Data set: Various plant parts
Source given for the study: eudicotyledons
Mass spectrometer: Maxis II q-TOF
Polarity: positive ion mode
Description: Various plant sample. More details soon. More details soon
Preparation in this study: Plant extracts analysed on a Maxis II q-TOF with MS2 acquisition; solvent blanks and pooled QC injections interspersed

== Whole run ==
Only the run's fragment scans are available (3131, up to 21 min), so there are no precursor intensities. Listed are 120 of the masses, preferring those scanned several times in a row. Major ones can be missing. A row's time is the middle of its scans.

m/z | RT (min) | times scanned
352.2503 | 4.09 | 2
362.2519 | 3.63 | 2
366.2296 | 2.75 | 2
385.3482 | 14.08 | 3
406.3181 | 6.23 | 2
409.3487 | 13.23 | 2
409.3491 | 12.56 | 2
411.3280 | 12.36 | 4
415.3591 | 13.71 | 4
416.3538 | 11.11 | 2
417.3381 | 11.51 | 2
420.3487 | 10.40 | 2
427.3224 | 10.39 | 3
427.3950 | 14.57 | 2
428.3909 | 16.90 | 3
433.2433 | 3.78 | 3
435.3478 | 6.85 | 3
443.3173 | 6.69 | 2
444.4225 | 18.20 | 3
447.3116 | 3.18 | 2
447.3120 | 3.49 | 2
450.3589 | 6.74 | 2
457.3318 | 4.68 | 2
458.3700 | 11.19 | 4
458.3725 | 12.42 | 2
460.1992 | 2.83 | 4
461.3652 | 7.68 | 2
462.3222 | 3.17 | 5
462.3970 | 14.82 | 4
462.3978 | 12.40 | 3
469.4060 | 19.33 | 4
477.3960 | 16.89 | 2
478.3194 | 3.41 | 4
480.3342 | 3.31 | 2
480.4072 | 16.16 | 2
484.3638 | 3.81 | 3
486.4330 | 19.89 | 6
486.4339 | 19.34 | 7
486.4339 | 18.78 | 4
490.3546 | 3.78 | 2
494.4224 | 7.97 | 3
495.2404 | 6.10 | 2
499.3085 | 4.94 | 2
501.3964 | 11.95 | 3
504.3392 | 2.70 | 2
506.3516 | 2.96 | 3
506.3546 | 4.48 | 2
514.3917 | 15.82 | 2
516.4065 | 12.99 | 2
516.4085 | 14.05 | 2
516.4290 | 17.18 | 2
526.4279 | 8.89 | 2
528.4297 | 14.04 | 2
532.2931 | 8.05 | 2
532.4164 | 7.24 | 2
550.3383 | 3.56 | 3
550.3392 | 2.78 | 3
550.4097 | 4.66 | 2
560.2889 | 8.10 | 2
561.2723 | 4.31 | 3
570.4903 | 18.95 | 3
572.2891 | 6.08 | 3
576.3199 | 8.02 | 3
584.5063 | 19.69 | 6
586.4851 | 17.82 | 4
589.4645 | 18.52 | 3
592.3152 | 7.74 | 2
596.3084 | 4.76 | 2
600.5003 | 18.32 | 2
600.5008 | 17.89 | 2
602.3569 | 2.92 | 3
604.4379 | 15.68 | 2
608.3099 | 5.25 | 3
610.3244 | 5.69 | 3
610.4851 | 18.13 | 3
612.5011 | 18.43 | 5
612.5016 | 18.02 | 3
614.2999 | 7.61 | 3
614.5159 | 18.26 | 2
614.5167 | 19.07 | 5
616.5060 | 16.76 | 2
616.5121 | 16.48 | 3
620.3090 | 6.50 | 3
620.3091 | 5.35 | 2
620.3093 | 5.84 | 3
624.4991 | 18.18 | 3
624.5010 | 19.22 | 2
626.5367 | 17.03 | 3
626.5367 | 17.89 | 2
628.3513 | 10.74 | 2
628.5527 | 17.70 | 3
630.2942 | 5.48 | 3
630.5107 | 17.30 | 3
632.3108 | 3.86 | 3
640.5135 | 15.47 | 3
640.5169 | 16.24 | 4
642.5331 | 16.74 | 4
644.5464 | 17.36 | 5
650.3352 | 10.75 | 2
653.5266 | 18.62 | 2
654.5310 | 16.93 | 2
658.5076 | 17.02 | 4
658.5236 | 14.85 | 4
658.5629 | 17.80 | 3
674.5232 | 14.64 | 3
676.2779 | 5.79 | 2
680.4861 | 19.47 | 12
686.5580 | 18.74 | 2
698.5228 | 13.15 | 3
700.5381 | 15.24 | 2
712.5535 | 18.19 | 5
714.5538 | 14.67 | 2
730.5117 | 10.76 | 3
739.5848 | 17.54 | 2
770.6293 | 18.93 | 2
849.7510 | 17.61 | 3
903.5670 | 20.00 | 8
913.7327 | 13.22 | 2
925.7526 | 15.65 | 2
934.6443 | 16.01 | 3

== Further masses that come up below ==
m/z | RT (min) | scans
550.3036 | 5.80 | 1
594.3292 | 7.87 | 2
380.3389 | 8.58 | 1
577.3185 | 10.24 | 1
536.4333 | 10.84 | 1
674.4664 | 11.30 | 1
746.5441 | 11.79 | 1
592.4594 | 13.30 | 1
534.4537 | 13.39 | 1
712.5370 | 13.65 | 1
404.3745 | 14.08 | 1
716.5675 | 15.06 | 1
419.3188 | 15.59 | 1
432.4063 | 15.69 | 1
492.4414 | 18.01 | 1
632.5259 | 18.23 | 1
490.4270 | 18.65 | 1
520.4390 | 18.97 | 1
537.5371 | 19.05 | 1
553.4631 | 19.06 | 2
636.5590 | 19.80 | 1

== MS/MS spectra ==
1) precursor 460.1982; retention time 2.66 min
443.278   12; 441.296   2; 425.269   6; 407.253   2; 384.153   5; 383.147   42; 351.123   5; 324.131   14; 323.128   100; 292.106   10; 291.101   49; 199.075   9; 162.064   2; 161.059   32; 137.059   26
Tentatively Dimeric coniferyl acetate, COc1cc(C2Oc3c(OC)cc(C=CCOC(C)=O)cc3C2COC(C)=O)ccc1O (C24H26O8, [M+NH4]+).
Assigned peaks:
  383.147 C22H23O6+
  351.123 C21H19O5+
  323.128 C20H19O4+
  199.075 C13H11O2+
  161.059 C10H9O2+
  137.059 C8H9O2+
Ranked candidates for C24H26O8 [M+NH4]+:
  0.57 Dimeric coniferyl acetate, COc1cc(C2Oc3c(OC)cc(C=CCOC(C)=O)cc3C2COC(C)=O)ccc1O
  0.43 not listed

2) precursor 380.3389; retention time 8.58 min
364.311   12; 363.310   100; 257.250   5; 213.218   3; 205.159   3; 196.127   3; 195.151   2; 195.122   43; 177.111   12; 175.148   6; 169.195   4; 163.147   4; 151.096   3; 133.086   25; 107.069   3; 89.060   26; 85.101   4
Likely 3,6,9,12-Tetraoxatetracosan-1-ol, CCCCCCCCCCCCOCCOCCOCCOCCO or a close isomer (C20H42O5, [M+NH4]+). Likely class: Organooxygen compounds.
Assigned peaks:
  363.310 C20H43O5+
  195.122 C8H19O5+

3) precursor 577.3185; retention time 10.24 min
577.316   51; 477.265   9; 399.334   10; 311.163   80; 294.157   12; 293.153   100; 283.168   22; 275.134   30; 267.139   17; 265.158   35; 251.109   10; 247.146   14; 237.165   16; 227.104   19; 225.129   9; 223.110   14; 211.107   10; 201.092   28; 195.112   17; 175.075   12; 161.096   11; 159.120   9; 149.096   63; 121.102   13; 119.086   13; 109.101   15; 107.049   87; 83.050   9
[M+H-H2O]+ of C35H46O8; a weak lead is CC=C(C)C(=O)OCC1(C)C2CC(C)C34C=C(C)C(OC(=O)C=CC=CC=CCCC)C3(O)C(O)C(CO)=CC(C4=O)C21 or something close to it. Likely class: Prenol lipids.
Assigned peaks:
  577.316 C35H45O7+ (precursor)
  477.265 C30H37O5+
  311.163 C20H23O3+
  293.153 C20H21O2+
  283.168 C19H23O2+
  267.139 C18H19O2+
  265.158 C19H21O+
  237.165 C18H21+
  225.129 C16H17O+
  201.092 C13H13O2+
  175.075 C11H11O2+
  161.096 C11H13O+
  149.096 C10H13O+
  119.086 C9H11+
  109.101 C8H13+
  107.049 C7H7O+
  83.050 C5H7O+

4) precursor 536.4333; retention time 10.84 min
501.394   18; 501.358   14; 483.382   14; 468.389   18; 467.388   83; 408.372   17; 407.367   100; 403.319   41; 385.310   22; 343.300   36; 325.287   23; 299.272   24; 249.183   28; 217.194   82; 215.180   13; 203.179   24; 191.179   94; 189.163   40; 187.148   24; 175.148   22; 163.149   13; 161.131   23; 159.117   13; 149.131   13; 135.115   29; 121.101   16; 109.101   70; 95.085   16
[M+NH4]+ of C32H54O5; a weak lead is Aglaiabbreviatin F, CC(=O)OC1CCC2(C)C(CCC3(C)C2CCC2C(C(C)(O)CC=CC(C)(C)OO)CCC23C)C1(C)C or something close to it. Likely class: Prenol lipids.
Assigned peaks:
  501.394 C32H53O4+
  483.382 C32H51O3+
  407.367 C30H47+
  403.319 C26H43O3+
  343.300 C24H39O+
  299.272 C22H35+
  217.194 C16H25+
  215.180 C16H23+
  187.148 C14H19+
  159.117 C12H15+
  109.101 C8H13+
  95.085 C7H11+
Ranked candidates for C32H54O5 [M+NH4]+:
  0.33 Aglaiabbreviatin F, CC(=O)OC1CCC2(C)C(CCC3(C)C2CCC2C(C(C)(O)CC=CC(C)(C)OO)CCC23C)C1(C)C
  0.67 not listed

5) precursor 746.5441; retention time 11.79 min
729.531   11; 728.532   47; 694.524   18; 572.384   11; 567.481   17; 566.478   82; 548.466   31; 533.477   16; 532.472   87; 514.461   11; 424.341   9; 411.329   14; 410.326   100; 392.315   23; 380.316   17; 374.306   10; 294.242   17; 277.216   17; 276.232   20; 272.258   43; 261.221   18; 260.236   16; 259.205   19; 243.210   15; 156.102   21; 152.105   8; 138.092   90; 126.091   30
Tentatively the lipid HexCer 34:2;O5 (C40H75NO11, [M+H]+).
Assigned peaks:
  728.532 C40H74NO10+
  566.478 C34H64NO5+
  548.466 C34H62NO4+
  532.472 C34H62NO3+
  424.341 C25H46NO4+
  410.326 C24H44NO4+
  392.315 C24H42NO3+
  380.316 C23H42NO3+
  374.306 C24H40NO2+
  294.242 C18H32NO2+
  277.216 C18H29O2+
  276.232 C18H30NO+
  272.258 C16H34NO2+
  261.221 C18H29O+
  260.236 C18H30N+
  259.205 C18H27O+
  243.210 C18H27+
  156.102 C8H14NO2+
  138.092 C8H12NO+
  126.091 C7H12NO+

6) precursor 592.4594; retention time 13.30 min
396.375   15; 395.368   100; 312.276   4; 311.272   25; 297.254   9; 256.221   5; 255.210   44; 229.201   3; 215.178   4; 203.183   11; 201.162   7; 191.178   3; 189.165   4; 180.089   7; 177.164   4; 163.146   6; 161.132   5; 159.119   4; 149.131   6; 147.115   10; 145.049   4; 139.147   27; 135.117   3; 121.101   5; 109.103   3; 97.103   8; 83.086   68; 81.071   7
Likely Stigmasterol glucoside, CCC(C=CC(C)C1CCC2C3CC=C4CC(OC5OC(CO)C(O)C(O)C5O)CCC4(C)C3CCC12C)C(C)C or a close isomer (C35H58O6, [M+NH4]+). Likely class: Steroids and steroid derivatives.
Assigned peaks:
  396.375 C29H48+•
  395.368 C29H47+
  311.272 C23H35+
  255.210 C19H27+
  215.178 C16H23+
  177.164 C13H21+
  145.049 C6H9O4+
  139.147 C10H19+
  83.086 C6H11+
  81.071 C6H9+

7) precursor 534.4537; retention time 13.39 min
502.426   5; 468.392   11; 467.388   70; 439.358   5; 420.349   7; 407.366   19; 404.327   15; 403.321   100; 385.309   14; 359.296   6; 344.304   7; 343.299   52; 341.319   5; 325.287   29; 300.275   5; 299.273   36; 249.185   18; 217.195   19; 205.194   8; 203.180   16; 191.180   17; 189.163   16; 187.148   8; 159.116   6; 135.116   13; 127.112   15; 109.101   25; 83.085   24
[M+NH4]+ of C33H56O4; a weak lead is COC(C)(C)C=CCC(C)(O)C1CCC2(C)C1CCC1C3(C)CCC(OC(C)=O)C(C)(C)C3CCC12C or something close to it. Likely class: Prenol lipids.
Assigned peaks:
  502.426 C32H56NO3+
  467.388 C32H51O2+
  439.358 C30H47O2+
  420.349 C26H46NO3+
  407.366 C30H47+
  403.321 C26H43O3+
  359.296 C24H39O2+
  343.299 C24H39O+
  341.319 C25H41+
  299.273 C22H35+
  249.185 C16H25O2+
  217.195 C16H25+
  205.194 C15H25+
  187.148 C14H19+
  159.116 C12H15+
  127.112 C8H15O+
  109.101 C8H13+
  83.085 C6H11+
Ranked candidates for C33H56O4 [M+NH4]+:
  0.17 COC(C)(C)C=CCC(C)(O)C1CCC2(C)C1CCC1C3(C)CCC(OC(C)=O)C(C)(C)C3CCC12C
  0.83 not listed

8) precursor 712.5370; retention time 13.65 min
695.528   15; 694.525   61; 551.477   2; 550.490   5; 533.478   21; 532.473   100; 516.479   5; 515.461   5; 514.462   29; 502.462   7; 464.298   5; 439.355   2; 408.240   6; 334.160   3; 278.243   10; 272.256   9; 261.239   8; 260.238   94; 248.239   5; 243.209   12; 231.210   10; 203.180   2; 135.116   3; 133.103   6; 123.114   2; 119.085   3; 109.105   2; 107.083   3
Tentatively the lipid HexCer 34:3;O3 (C40H73NO9, [M+H]+).
Assigned peaks:
  694.525 C40H72NO8+
  532.473 C34H62NO3+
  516.479 C34H62NO2+
  515.461 C38H59+
  514.462 C34H60NO2+
  502.462 C33H60NO2+
  260.238 C18H30N+
  231.210 C17H27+

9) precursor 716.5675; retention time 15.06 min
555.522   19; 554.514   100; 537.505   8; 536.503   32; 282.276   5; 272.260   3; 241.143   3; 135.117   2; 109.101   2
Lipid HexCer 34:0;O4 (C40H79NO10, [M+H-H2O]+); chains and positions are not fixed.
Assigned peaks:
  554.514 C34H68NO4+
  536.503 C34H66NO3+

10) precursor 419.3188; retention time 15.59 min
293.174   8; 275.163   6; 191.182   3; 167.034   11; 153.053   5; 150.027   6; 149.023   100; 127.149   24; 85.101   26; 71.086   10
[M+H]+ of C26H42O4; a weak lead is Diisononyl phthalate, CC(C)CCCCCCOC(=O)c1ccccc1C(=O)OCCCCCCC(C)C or something close to it. Likely class: Benzene and substituted derivatives.
Assigned peaks:
  293.174 C17H25O4+
  275.163 C17H23O3+
  167.034 C8H7O4+
  149.023 C8H5O3+
  127.149 C9H19+
  85.101 C6H13+
  71.086 C5H11+

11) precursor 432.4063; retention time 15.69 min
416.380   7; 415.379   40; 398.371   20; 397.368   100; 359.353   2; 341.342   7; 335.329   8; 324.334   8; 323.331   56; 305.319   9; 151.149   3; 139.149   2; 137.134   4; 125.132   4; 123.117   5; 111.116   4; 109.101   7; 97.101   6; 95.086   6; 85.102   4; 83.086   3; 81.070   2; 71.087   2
Probably MG 22:0, C25H50O4, as [M+NH4]+.
Assigned peaks:
  415.379 C25H51O4+
  397.368 C25H49O3+
  341.342 C22H45O2+
  323.331 C22H43O+
  305.319 C22H41+
  125.132 C9H17+
  109.101 C8H13+
  97.101 C7H13+
  95.086 C7H11+

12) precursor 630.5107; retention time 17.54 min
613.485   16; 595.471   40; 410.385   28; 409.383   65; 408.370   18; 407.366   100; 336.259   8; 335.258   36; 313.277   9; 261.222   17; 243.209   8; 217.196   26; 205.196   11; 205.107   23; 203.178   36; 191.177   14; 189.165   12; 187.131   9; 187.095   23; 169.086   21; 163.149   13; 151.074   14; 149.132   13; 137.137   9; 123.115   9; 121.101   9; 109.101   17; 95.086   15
[M+NH4]+ of DG 18:3_18:3, C39H64O5 (rule-based lipid annotation). Chain lengths come from the fragments; sn-positions and double-bond positions are open.
Assigned peaks:
  613.485 C39H65O5+
  595.471 C39H63O4+
  409.383 C30H49+
  407.366 C30H47+
  335.258 C21H35O3+
  261.222 C18H29O+
  217.196 C16H25+
  205.196 C15H25+
  205.107 C9H17O5+
  169.086 C9H13O3+
  109.101 C8H13+
  95.086 C7H11+

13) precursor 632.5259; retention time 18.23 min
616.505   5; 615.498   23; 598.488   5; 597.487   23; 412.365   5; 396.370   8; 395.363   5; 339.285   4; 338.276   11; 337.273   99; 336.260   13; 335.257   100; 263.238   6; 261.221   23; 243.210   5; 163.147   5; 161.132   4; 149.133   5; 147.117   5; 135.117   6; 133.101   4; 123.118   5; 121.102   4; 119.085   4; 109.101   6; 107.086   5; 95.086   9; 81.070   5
Lipid: DG 18:2_18:3 (C39H66O5, [M+NH4]+).
Assigned peaks:
  615.498 C39H67O5+
  597.487 C39H65O4+
  337.273 C21H37O3+
  335.257 C21H35O3+
  263.238 C18H31O+
  261.221 C18H29O+
  243.210 C18H27+
  147.117 C11H15+
  109.101 C8H13+
  107.086 C8H11+
  95.086 C7H11+
  81.070 C6H9+

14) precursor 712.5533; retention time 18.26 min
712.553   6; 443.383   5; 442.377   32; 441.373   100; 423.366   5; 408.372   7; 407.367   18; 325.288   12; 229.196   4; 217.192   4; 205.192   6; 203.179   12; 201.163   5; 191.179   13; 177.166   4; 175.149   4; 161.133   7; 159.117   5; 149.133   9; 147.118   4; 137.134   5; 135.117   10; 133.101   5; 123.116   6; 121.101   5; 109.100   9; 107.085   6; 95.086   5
[M+NH4]+ of C44H70O6; a weak lead is C=C(C)C1CCC2(CCC(=O)OC3CCCC3)CCC3(C)C(CCC4C5(C)CCC(OC(=O)CC(C)(C)CC(=O)O)C(C)(C)C5CCC43C)C12 or something close to it.
Assigned peaks:
  712.553 C44H74NO6+ (precursor)
  441.373 C30H49O2+
  407.367 C30H47+
  325.288 C24H37+
  229.196 C17H25+
  201.163 C15H21+
  159.117 C12H15+
  109.100 C8H13+
  107.085 C8H11+
  95.086 C7H11+

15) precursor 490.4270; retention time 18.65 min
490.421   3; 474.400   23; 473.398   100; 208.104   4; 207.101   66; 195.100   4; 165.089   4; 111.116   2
Likely alpha-TOCHOPHERYL ACETATE, CC(=O)Oc1c(C)c(C)c2c(c1C)CCC(C)(CCCC(C)CCCC(C)CCCC(C)C)O2 or a close isomer (C31H52O3, [M+NH4]+). Likely class: Prenol lipids.
Assigned peaks:
  490.421 C31H56NO3+ (precursor)
  473.398 C31H53O3+
  207.101 C12H15O3+
  195.100 C11H15O3+

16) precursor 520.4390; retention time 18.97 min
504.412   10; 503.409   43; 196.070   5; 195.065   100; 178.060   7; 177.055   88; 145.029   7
[M+NH4]+ of C32H54O4; a weak lead is Docosyl trans-ferulate, CCCCCCCCCCCCCCCCCCCCCCOC(=O)C=Cc1ccc(O)c(OC)c1 or something close to it. Likely class: Cinnamic acids and derivatives.
Assigned peaks:
  503.409 C32H55O4+
  195.065 C10H11O4+
  177.055 C10H9O3+
  145.029 C9H5O2+

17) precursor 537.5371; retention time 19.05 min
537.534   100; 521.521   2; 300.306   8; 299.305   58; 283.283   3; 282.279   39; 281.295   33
[M+H]+ of C34H68N2O2; a weak lead is N-[2-(hexadecanoylamino)ethyl]hexadecanamide, CCCCCCCCCCCCCCCC(=O)NCCNC(=O)CCCCCCCCCCCCCCC or something close to it. Likely class: Fatty Acyls.
Assigned peaks:
  537.534 C34H69N2O2+ (precursor)
  299.305 C18H39N2O+
  282.279 C18H36NO+
  281.295 C18H37N2+

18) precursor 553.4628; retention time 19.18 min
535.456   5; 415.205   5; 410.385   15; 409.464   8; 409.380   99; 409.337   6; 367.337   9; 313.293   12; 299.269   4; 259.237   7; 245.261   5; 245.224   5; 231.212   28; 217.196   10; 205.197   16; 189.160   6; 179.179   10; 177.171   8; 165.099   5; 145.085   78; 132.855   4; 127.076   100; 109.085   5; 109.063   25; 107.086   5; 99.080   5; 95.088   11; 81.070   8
[M+Na]+ of C35H62O3; a weak lead is Irganox 1076, CCCCCCCCCCCCCCCCCCOC(=O)CCc1cc(C(C)(C)C)c(O)c(C(C)(C)C)c1 or something close to it. Likely class: Fatty Acyls. This ion alone may not settle the call.
Assigned peaks:
  367.337 C27H43+
  217.196 C16H25+
  179.179 C13H23+
  145.085 C7H13O3+
  127.076 C7H11O2+
  109.063 C5H10NaO+
  107.086 C8H11+
  99.080 C6H11O+
  81.070 C6H9+

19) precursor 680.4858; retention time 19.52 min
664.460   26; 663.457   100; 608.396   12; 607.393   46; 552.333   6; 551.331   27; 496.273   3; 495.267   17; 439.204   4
Likely Tris(2,4-di-tert-butylphenyl)phosphate, CC(C)(C)c1ccc(OP(=O)(Oc2ccc(C(C)(C)C)cc2C(C)(C)C)Oc2ccc(C(C)(C)C)cc2C(C)(C)C)c(C(C)(C)C)c1 (C42H63O4P, [M+NH4]+). Likely class: Organic phosphoric acids and derivatives.
Assigned peaks:
  663.457 C42H64O4P+
  607.393 C38H56O4P+
  551.331 C34H48O4P+
  495.267 C30H40O4P+
Ranked candidates for C42H63O4P [M+NH4]+:
  0.79 Tris(2,4-di-tert-butylphenyl)phosphate, CC(C)(C)c1ccc(OP(=O)(Oc2ccc(C(C)(C)C)cc2C(C)(C)C)Oc2ccc(C(C)(C)C)cc2C(C)(C)C)c(C(C)(C)C)c1
  0.21 not listed

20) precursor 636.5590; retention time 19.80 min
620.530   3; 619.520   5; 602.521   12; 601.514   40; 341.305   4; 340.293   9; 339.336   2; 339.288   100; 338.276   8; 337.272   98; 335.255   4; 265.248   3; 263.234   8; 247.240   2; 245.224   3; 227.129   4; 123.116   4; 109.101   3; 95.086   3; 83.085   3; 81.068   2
Lipid: DG 18:1_18:2 (C39H70O5, [M+NH4]+).
Assigned peaks:
  341.305 C21H41O3+
  339.288 C21H39O3+
  337.272 C21H37O3+

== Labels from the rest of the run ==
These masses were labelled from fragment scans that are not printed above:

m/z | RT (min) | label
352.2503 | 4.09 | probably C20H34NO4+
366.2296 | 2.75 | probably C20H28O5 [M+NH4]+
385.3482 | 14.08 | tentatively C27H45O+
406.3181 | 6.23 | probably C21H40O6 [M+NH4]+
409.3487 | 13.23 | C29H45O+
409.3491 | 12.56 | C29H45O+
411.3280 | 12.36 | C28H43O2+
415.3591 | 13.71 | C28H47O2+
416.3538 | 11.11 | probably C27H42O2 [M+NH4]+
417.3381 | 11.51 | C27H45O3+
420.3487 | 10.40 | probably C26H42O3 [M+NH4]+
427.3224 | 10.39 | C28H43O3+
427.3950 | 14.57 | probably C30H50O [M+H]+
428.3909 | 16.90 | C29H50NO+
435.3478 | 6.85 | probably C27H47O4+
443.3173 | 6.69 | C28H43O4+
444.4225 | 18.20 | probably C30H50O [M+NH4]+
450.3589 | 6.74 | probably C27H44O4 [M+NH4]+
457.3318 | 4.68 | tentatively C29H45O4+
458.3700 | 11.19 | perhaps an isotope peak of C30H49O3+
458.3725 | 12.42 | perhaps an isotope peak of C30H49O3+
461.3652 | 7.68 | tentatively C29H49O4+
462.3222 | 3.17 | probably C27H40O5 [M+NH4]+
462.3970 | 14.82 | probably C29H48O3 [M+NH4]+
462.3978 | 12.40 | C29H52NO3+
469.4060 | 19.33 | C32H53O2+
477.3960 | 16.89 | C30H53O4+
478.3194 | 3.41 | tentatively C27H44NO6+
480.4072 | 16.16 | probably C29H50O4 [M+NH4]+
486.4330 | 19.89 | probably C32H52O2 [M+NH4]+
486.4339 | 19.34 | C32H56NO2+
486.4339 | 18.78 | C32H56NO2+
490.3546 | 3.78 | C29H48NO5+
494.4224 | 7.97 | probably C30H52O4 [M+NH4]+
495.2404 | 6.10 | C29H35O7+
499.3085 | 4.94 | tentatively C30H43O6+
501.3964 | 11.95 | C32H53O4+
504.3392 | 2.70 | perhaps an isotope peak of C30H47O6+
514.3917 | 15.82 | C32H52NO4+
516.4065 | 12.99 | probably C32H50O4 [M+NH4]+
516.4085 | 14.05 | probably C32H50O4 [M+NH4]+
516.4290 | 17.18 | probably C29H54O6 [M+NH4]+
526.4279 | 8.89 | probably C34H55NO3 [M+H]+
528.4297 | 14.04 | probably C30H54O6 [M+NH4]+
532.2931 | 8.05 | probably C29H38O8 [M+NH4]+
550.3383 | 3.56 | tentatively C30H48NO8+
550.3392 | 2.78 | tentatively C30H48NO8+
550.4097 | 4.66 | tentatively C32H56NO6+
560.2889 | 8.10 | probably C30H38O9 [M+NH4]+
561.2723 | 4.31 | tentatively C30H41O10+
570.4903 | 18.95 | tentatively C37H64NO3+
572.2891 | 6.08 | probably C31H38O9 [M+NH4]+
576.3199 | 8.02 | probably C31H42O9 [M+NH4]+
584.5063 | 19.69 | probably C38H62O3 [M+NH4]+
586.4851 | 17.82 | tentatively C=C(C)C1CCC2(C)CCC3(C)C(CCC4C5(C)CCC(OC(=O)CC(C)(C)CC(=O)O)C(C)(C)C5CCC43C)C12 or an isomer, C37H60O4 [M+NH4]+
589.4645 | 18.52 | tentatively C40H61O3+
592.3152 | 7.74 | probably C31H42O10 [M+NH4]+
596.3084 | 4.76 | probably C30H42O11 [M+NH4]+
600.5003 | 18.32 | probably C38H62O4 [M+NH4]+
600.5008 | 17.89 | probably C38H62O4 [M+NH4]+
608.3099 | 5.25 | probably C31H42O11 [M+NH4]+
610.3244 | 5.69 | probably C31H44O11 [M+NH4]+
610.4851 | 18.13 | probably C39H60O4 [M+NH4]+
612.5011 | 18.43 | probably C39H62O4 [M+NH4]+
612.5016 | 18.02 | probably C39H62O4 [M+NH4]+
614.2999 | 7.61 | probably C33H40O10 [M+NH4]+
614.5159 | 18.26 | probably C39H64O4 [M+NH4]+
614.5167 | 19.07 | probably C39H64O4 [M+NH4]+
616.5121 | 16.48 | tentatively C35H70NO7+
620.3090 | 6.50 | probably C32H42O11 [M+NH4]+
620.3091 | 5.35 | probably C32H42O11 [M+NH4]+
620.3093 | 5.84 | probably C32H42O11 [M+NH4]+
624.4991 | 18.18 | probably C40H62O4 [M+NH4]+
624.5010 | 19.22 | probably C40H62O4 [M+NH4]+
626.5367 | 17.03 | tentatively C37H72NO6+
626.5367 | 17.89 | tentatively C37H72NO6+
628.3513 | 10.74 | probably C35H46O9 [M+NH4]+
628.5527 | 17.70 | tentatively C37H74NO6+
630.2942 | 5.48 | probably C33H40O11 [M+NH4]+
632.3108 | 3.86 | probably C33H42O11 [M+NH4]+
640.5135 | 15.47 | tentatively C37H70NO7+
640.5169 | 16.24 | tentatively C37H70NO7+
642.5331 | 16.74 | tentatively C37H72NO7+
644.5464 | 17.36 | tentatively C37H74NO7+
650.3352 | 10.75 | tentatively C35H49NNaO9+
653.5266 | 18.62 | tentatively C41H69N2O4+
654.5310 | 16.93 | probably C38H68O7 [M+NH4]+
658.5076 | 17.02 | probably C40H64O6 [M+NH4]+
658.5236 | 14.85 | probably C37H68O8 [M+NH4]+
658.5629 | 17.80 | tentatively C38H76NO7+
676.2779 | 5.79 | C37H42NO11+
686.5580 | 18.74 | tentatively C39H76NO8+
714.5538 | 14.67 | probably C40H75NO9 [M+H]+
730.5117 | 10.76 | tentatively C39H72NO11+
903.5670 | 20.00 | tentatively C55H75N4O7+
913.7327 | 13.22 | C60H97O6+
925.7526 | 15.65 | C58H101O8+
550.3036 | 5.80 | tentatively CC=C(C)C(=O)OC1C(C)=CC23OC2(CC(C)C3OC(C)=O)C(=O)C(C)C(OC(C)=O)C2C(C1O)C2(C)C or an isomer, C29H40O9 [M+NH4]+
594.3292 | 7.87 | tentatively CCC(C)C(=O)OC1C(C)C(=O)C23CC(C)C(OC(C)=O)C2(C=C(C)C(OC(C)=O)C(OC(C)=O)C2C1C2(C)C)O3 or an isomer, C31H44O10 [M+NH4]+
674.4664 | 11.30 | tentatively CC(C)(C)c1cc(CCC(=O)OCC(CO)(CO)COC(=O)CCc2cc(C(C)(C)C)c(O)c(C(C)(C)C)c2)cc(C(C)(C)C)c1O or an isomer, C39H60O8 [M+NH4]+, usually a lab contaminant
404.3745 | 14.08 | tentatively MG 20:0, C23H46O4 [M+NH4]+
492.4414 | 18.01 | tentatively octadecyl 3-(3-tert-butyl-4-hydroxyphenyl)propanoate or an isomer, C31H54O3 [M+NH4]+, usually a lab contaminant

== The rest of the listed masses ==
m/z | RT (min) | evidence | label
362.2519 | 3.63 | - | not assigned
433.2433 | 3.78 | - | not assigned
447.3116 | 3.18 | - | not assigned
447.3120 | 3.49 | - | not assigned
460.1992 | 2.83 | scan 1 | tentatively Dimeric coniferyl acetate, C24H26O8 [M+NH4]+
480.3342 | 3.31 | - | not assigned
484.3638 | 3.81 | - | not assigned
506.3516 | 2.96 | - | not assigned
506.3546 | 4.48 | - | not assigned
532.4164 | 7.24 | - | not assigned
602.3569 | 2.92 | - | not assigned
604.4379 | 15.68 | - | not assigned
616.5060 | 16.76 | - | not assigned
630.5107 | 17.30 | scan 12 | DG 18:3_18:3, C39H64O5 [M+NH4]+
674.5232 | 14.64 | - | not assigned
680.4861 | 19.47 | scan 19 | likely Tris(2,4-di-tert-butylphenyl)phosphate, C42H63O4P [M+NH4]+, usually a lab contaminant
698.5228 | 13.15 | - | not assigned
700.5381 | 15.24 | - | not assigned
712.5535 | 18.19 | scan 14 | tentatively C=C(C)C1CCC2(CCC(=O)OC3CCCC3)CCC3(C)C(CCC4C5(C)CCC(OC(=O)CC(C)(C)CC(=O)O)C(C)(C)C5CCC43C)C12 or an isomer, C44H70O6 [M+NH4]+
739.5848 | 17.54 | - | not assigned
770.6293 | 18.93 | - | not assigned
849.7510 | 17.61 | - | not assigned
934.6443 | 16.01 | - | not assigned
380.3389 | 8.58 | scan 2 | likely 3,6,9,12-Tetraoxatetracosan-1-ol or an isomer, C20H42O5 [M+NH4]+, usually a lab contaminant
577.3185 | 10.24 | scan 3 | tentatively CC=C(C)C(=O)OCC1(C)C2CC(C)C34C=C(C)C(OC(=O)C=CC=CC=CCCC)C3(O)C(O)C(CO)=CC(C4=O)C21 or an isomer, C35H46O8 [M+H-H2O]+
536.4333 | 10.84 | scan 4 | tentatively Aglaiabbreviatin F or an isomer, C32H54O5 [M+NH4]+
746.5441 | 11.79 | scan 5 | tentatively HexCer 34:2;O5, C40H75NO11 [M+H]+
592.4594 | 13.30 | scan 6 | likely Stigmasterol glucoside or an isomer, C35H58O6 [M+NH4]+
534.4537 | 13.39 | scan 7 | tentatively COC(C)(C)C=CCC(C)(O)C1CCC2(C)C1CCC1C3(C)CCC(OC(C)=O)C(C)(C)C3CCC12C or an isomer, C33H56O4 [M+NH4]+
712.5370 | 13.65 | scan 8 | tentatively HexCer 34:3;O3, C40H73NO9 [M+H]+
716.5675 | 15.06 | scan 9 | HexCer 34:0;O4, C40H79NO10 [M+H-H2O]+
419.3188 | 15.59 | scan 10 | tentatively Diisononyl phthalate or an isomer, C26H42O4 [M+H]+, usually a lab contaminant
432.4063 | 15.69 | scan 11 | likely MG 22:0, C25H50O4 [M+NH4]+
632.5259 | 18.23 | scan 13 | DG 18:2_18:3, C39H66O5 [M+NH4]+
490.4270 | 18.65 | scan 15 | likely alpha-TOCHOPHERYL ACETATE or an isomer, C31H52O3 [M+NH4]+
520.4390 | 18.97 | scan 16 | tentatively Docosyl trans-ferulate or an isomer, C32H54O4 [M+NH4]+
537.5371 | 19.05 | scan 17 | tentatively N-[2-(hexadecanoylamino)ethyl]hexadecanamide or an isomer, C34H68N2O2 [M+H]+, usually a lab contaminant
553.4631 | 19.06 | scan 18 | tentatively Irganox 1076 or an isomer, C35H62O3 [M+Na]+, usually a lab contaminant
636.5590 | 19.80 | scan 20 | DG 18:1_18:2, C39H70O5 [M+NH4]+

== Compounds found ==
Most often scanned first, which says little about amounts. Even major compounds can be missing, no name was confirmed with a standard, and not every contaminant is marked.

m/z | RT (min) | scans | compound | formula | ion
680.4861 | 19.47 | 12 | likely Tris(2,4-di-tert-butylphenyl)phosphate, usually a lab contaminant | C42H63O4P | [M+NH4]+
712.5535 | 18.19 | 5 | tentatively C=C(C)C1CCC2(CCC(=O)OC3CCCC3)CCC3(C)C(CCC4C5(C)CCC(OC(=O)CC(C)(C)CC(=O)O)C(C)(C)C5CCC43C)C12 or an isomer | C44H70O6 | [M+NH4]+
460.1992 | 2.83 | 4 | tentatively Dimeric coniferyl acetate | C24H26O8 | [M+NH4]+
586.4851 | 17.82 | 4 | tentatively C=C(C)C1CCC2(C)CCC3(C)C(CCC4C5(C)CCC(OC(=O)CC(C)(C)CC(=O)O)C(C)(C)C5CCC43C)C12 or an isomer | C37H60O4 | [M+NH4]+
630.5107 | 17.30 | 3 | DG 18:3_18:3 | C39H64O5 | [M+NH4]+
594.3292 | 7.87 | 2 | tentatively CCC(C)C(=O)OC1C(C)C(=O)C23CC(C)C(OC(C)=O)C2(C=C(C)C(OC(C)=O)C(OC(C)=O)C2C1C2(C)C)O3 or an isomer | C31H44O10 | [M+NH4]+
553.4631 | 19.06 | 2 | tentatively Irganox 1076 or an isomer, usually a lab contaminant | C35H62O3 | [M+Na]+
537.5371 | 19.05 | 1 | tentatively N-[2-(hexadecanoylamino)ethyl]hexadecanamide or an isomer, usually a lab contaminant | C34H68N2O2 | [M+H]+
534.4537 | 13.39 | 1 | tentatively COC(C)(C)C=CCC(C)(O)C1CCC2(C)C1CCC1C3(C)CCC(OC(C)=O)C(C)(C)C3CCC12C or an isomer | C33H56O4 | [M+NH4]+
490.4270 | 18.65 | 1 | likely alpha-TOCHOPHERYL ACETATE or an isomer | C31H52O3 | [M+NH4]+
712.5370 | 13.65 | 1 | tentatively HexCer 34:3;O3 | C40H73NO9 | [M+H]+
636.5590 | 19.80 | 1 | DG 18:1_18:2 | C39H70O5 | [M+NH4]+
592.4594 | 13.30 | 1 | likely Stigmasterol glucoside or an isomer | C35H58O6 | [M+NH4]+
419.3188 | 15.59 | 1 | tentatively Diisononyl phthalate or an isomer, usually a lab contaminant | C26H42O4 | [M+H]+
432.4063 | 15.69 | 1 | likely MG 22:0 | C25H50O4 | [M+NH4]+
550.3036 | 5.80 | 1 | tentatively CC=C(C)C(=O)OC1C(C)=CC23OC2(CC(C)C3OC(C)=O)C(=O)C(C)C(OC(C)=O)C2C(C1O)C2(C)C or an isomer | C29H40O9 | [M+NH4]+
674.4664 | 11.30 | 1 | tentatively CC(C)(C)c1cc(CCC(=O)OCC(CO)(CO)COC(=O)CCc2cc(C(C)(C)C)c(O)c(C(C)(C)C)c2)cc(C(C)(C)C)c1O or an isomer, usually a lab contaminant | C39H60O8 | [M+NH4]+
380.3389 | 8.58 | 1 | likely 3,6,9,12-Tetraoxatetracosan-1-ol or an isomer, usually a lab contaminant | C20H42O5 | [M+NH4]+
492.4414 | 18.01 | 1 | tentatively octadecyl 3-(3-tert-butyl-4-hydroxyphenyl)propanoate or an isomer, usually a lab contaminant | C31H54O3 | [M+NH4]+
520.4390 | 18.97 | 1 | tentatively Docosyl trans-ferulate or an isomer | C32H54O4 | [M+NH4]+
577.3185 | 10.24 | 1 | tentatively CC=C(C)C(=O)OCC1(C)C2CC(C)C34C=C(C)C(OC(=O)C=CC=CC=CCCC)C3(O)C(O)C(CO)=CC(C4=O)C21 or an isomer | C35H46O8 | [M+H-H2O]+
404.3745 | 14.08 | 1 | tentatively MG 20:0 | C23H46O4 | [M+NH4]+
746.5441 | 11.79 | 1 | tentatively HexCer 34:2;O5 | C40H75NO11 | [M+H]+
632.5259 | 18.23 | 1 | DG 18:2_18:3 | C39H66O5 | [M+NH4]+
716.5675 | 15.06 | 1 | HexCer 34:0;O4 | C40H79NO10 | [M+H-H2O]+
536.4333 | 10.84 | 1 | tentatively Aglaiabbreviatin F or an isomer | C32H54O5 | [M+NH4]+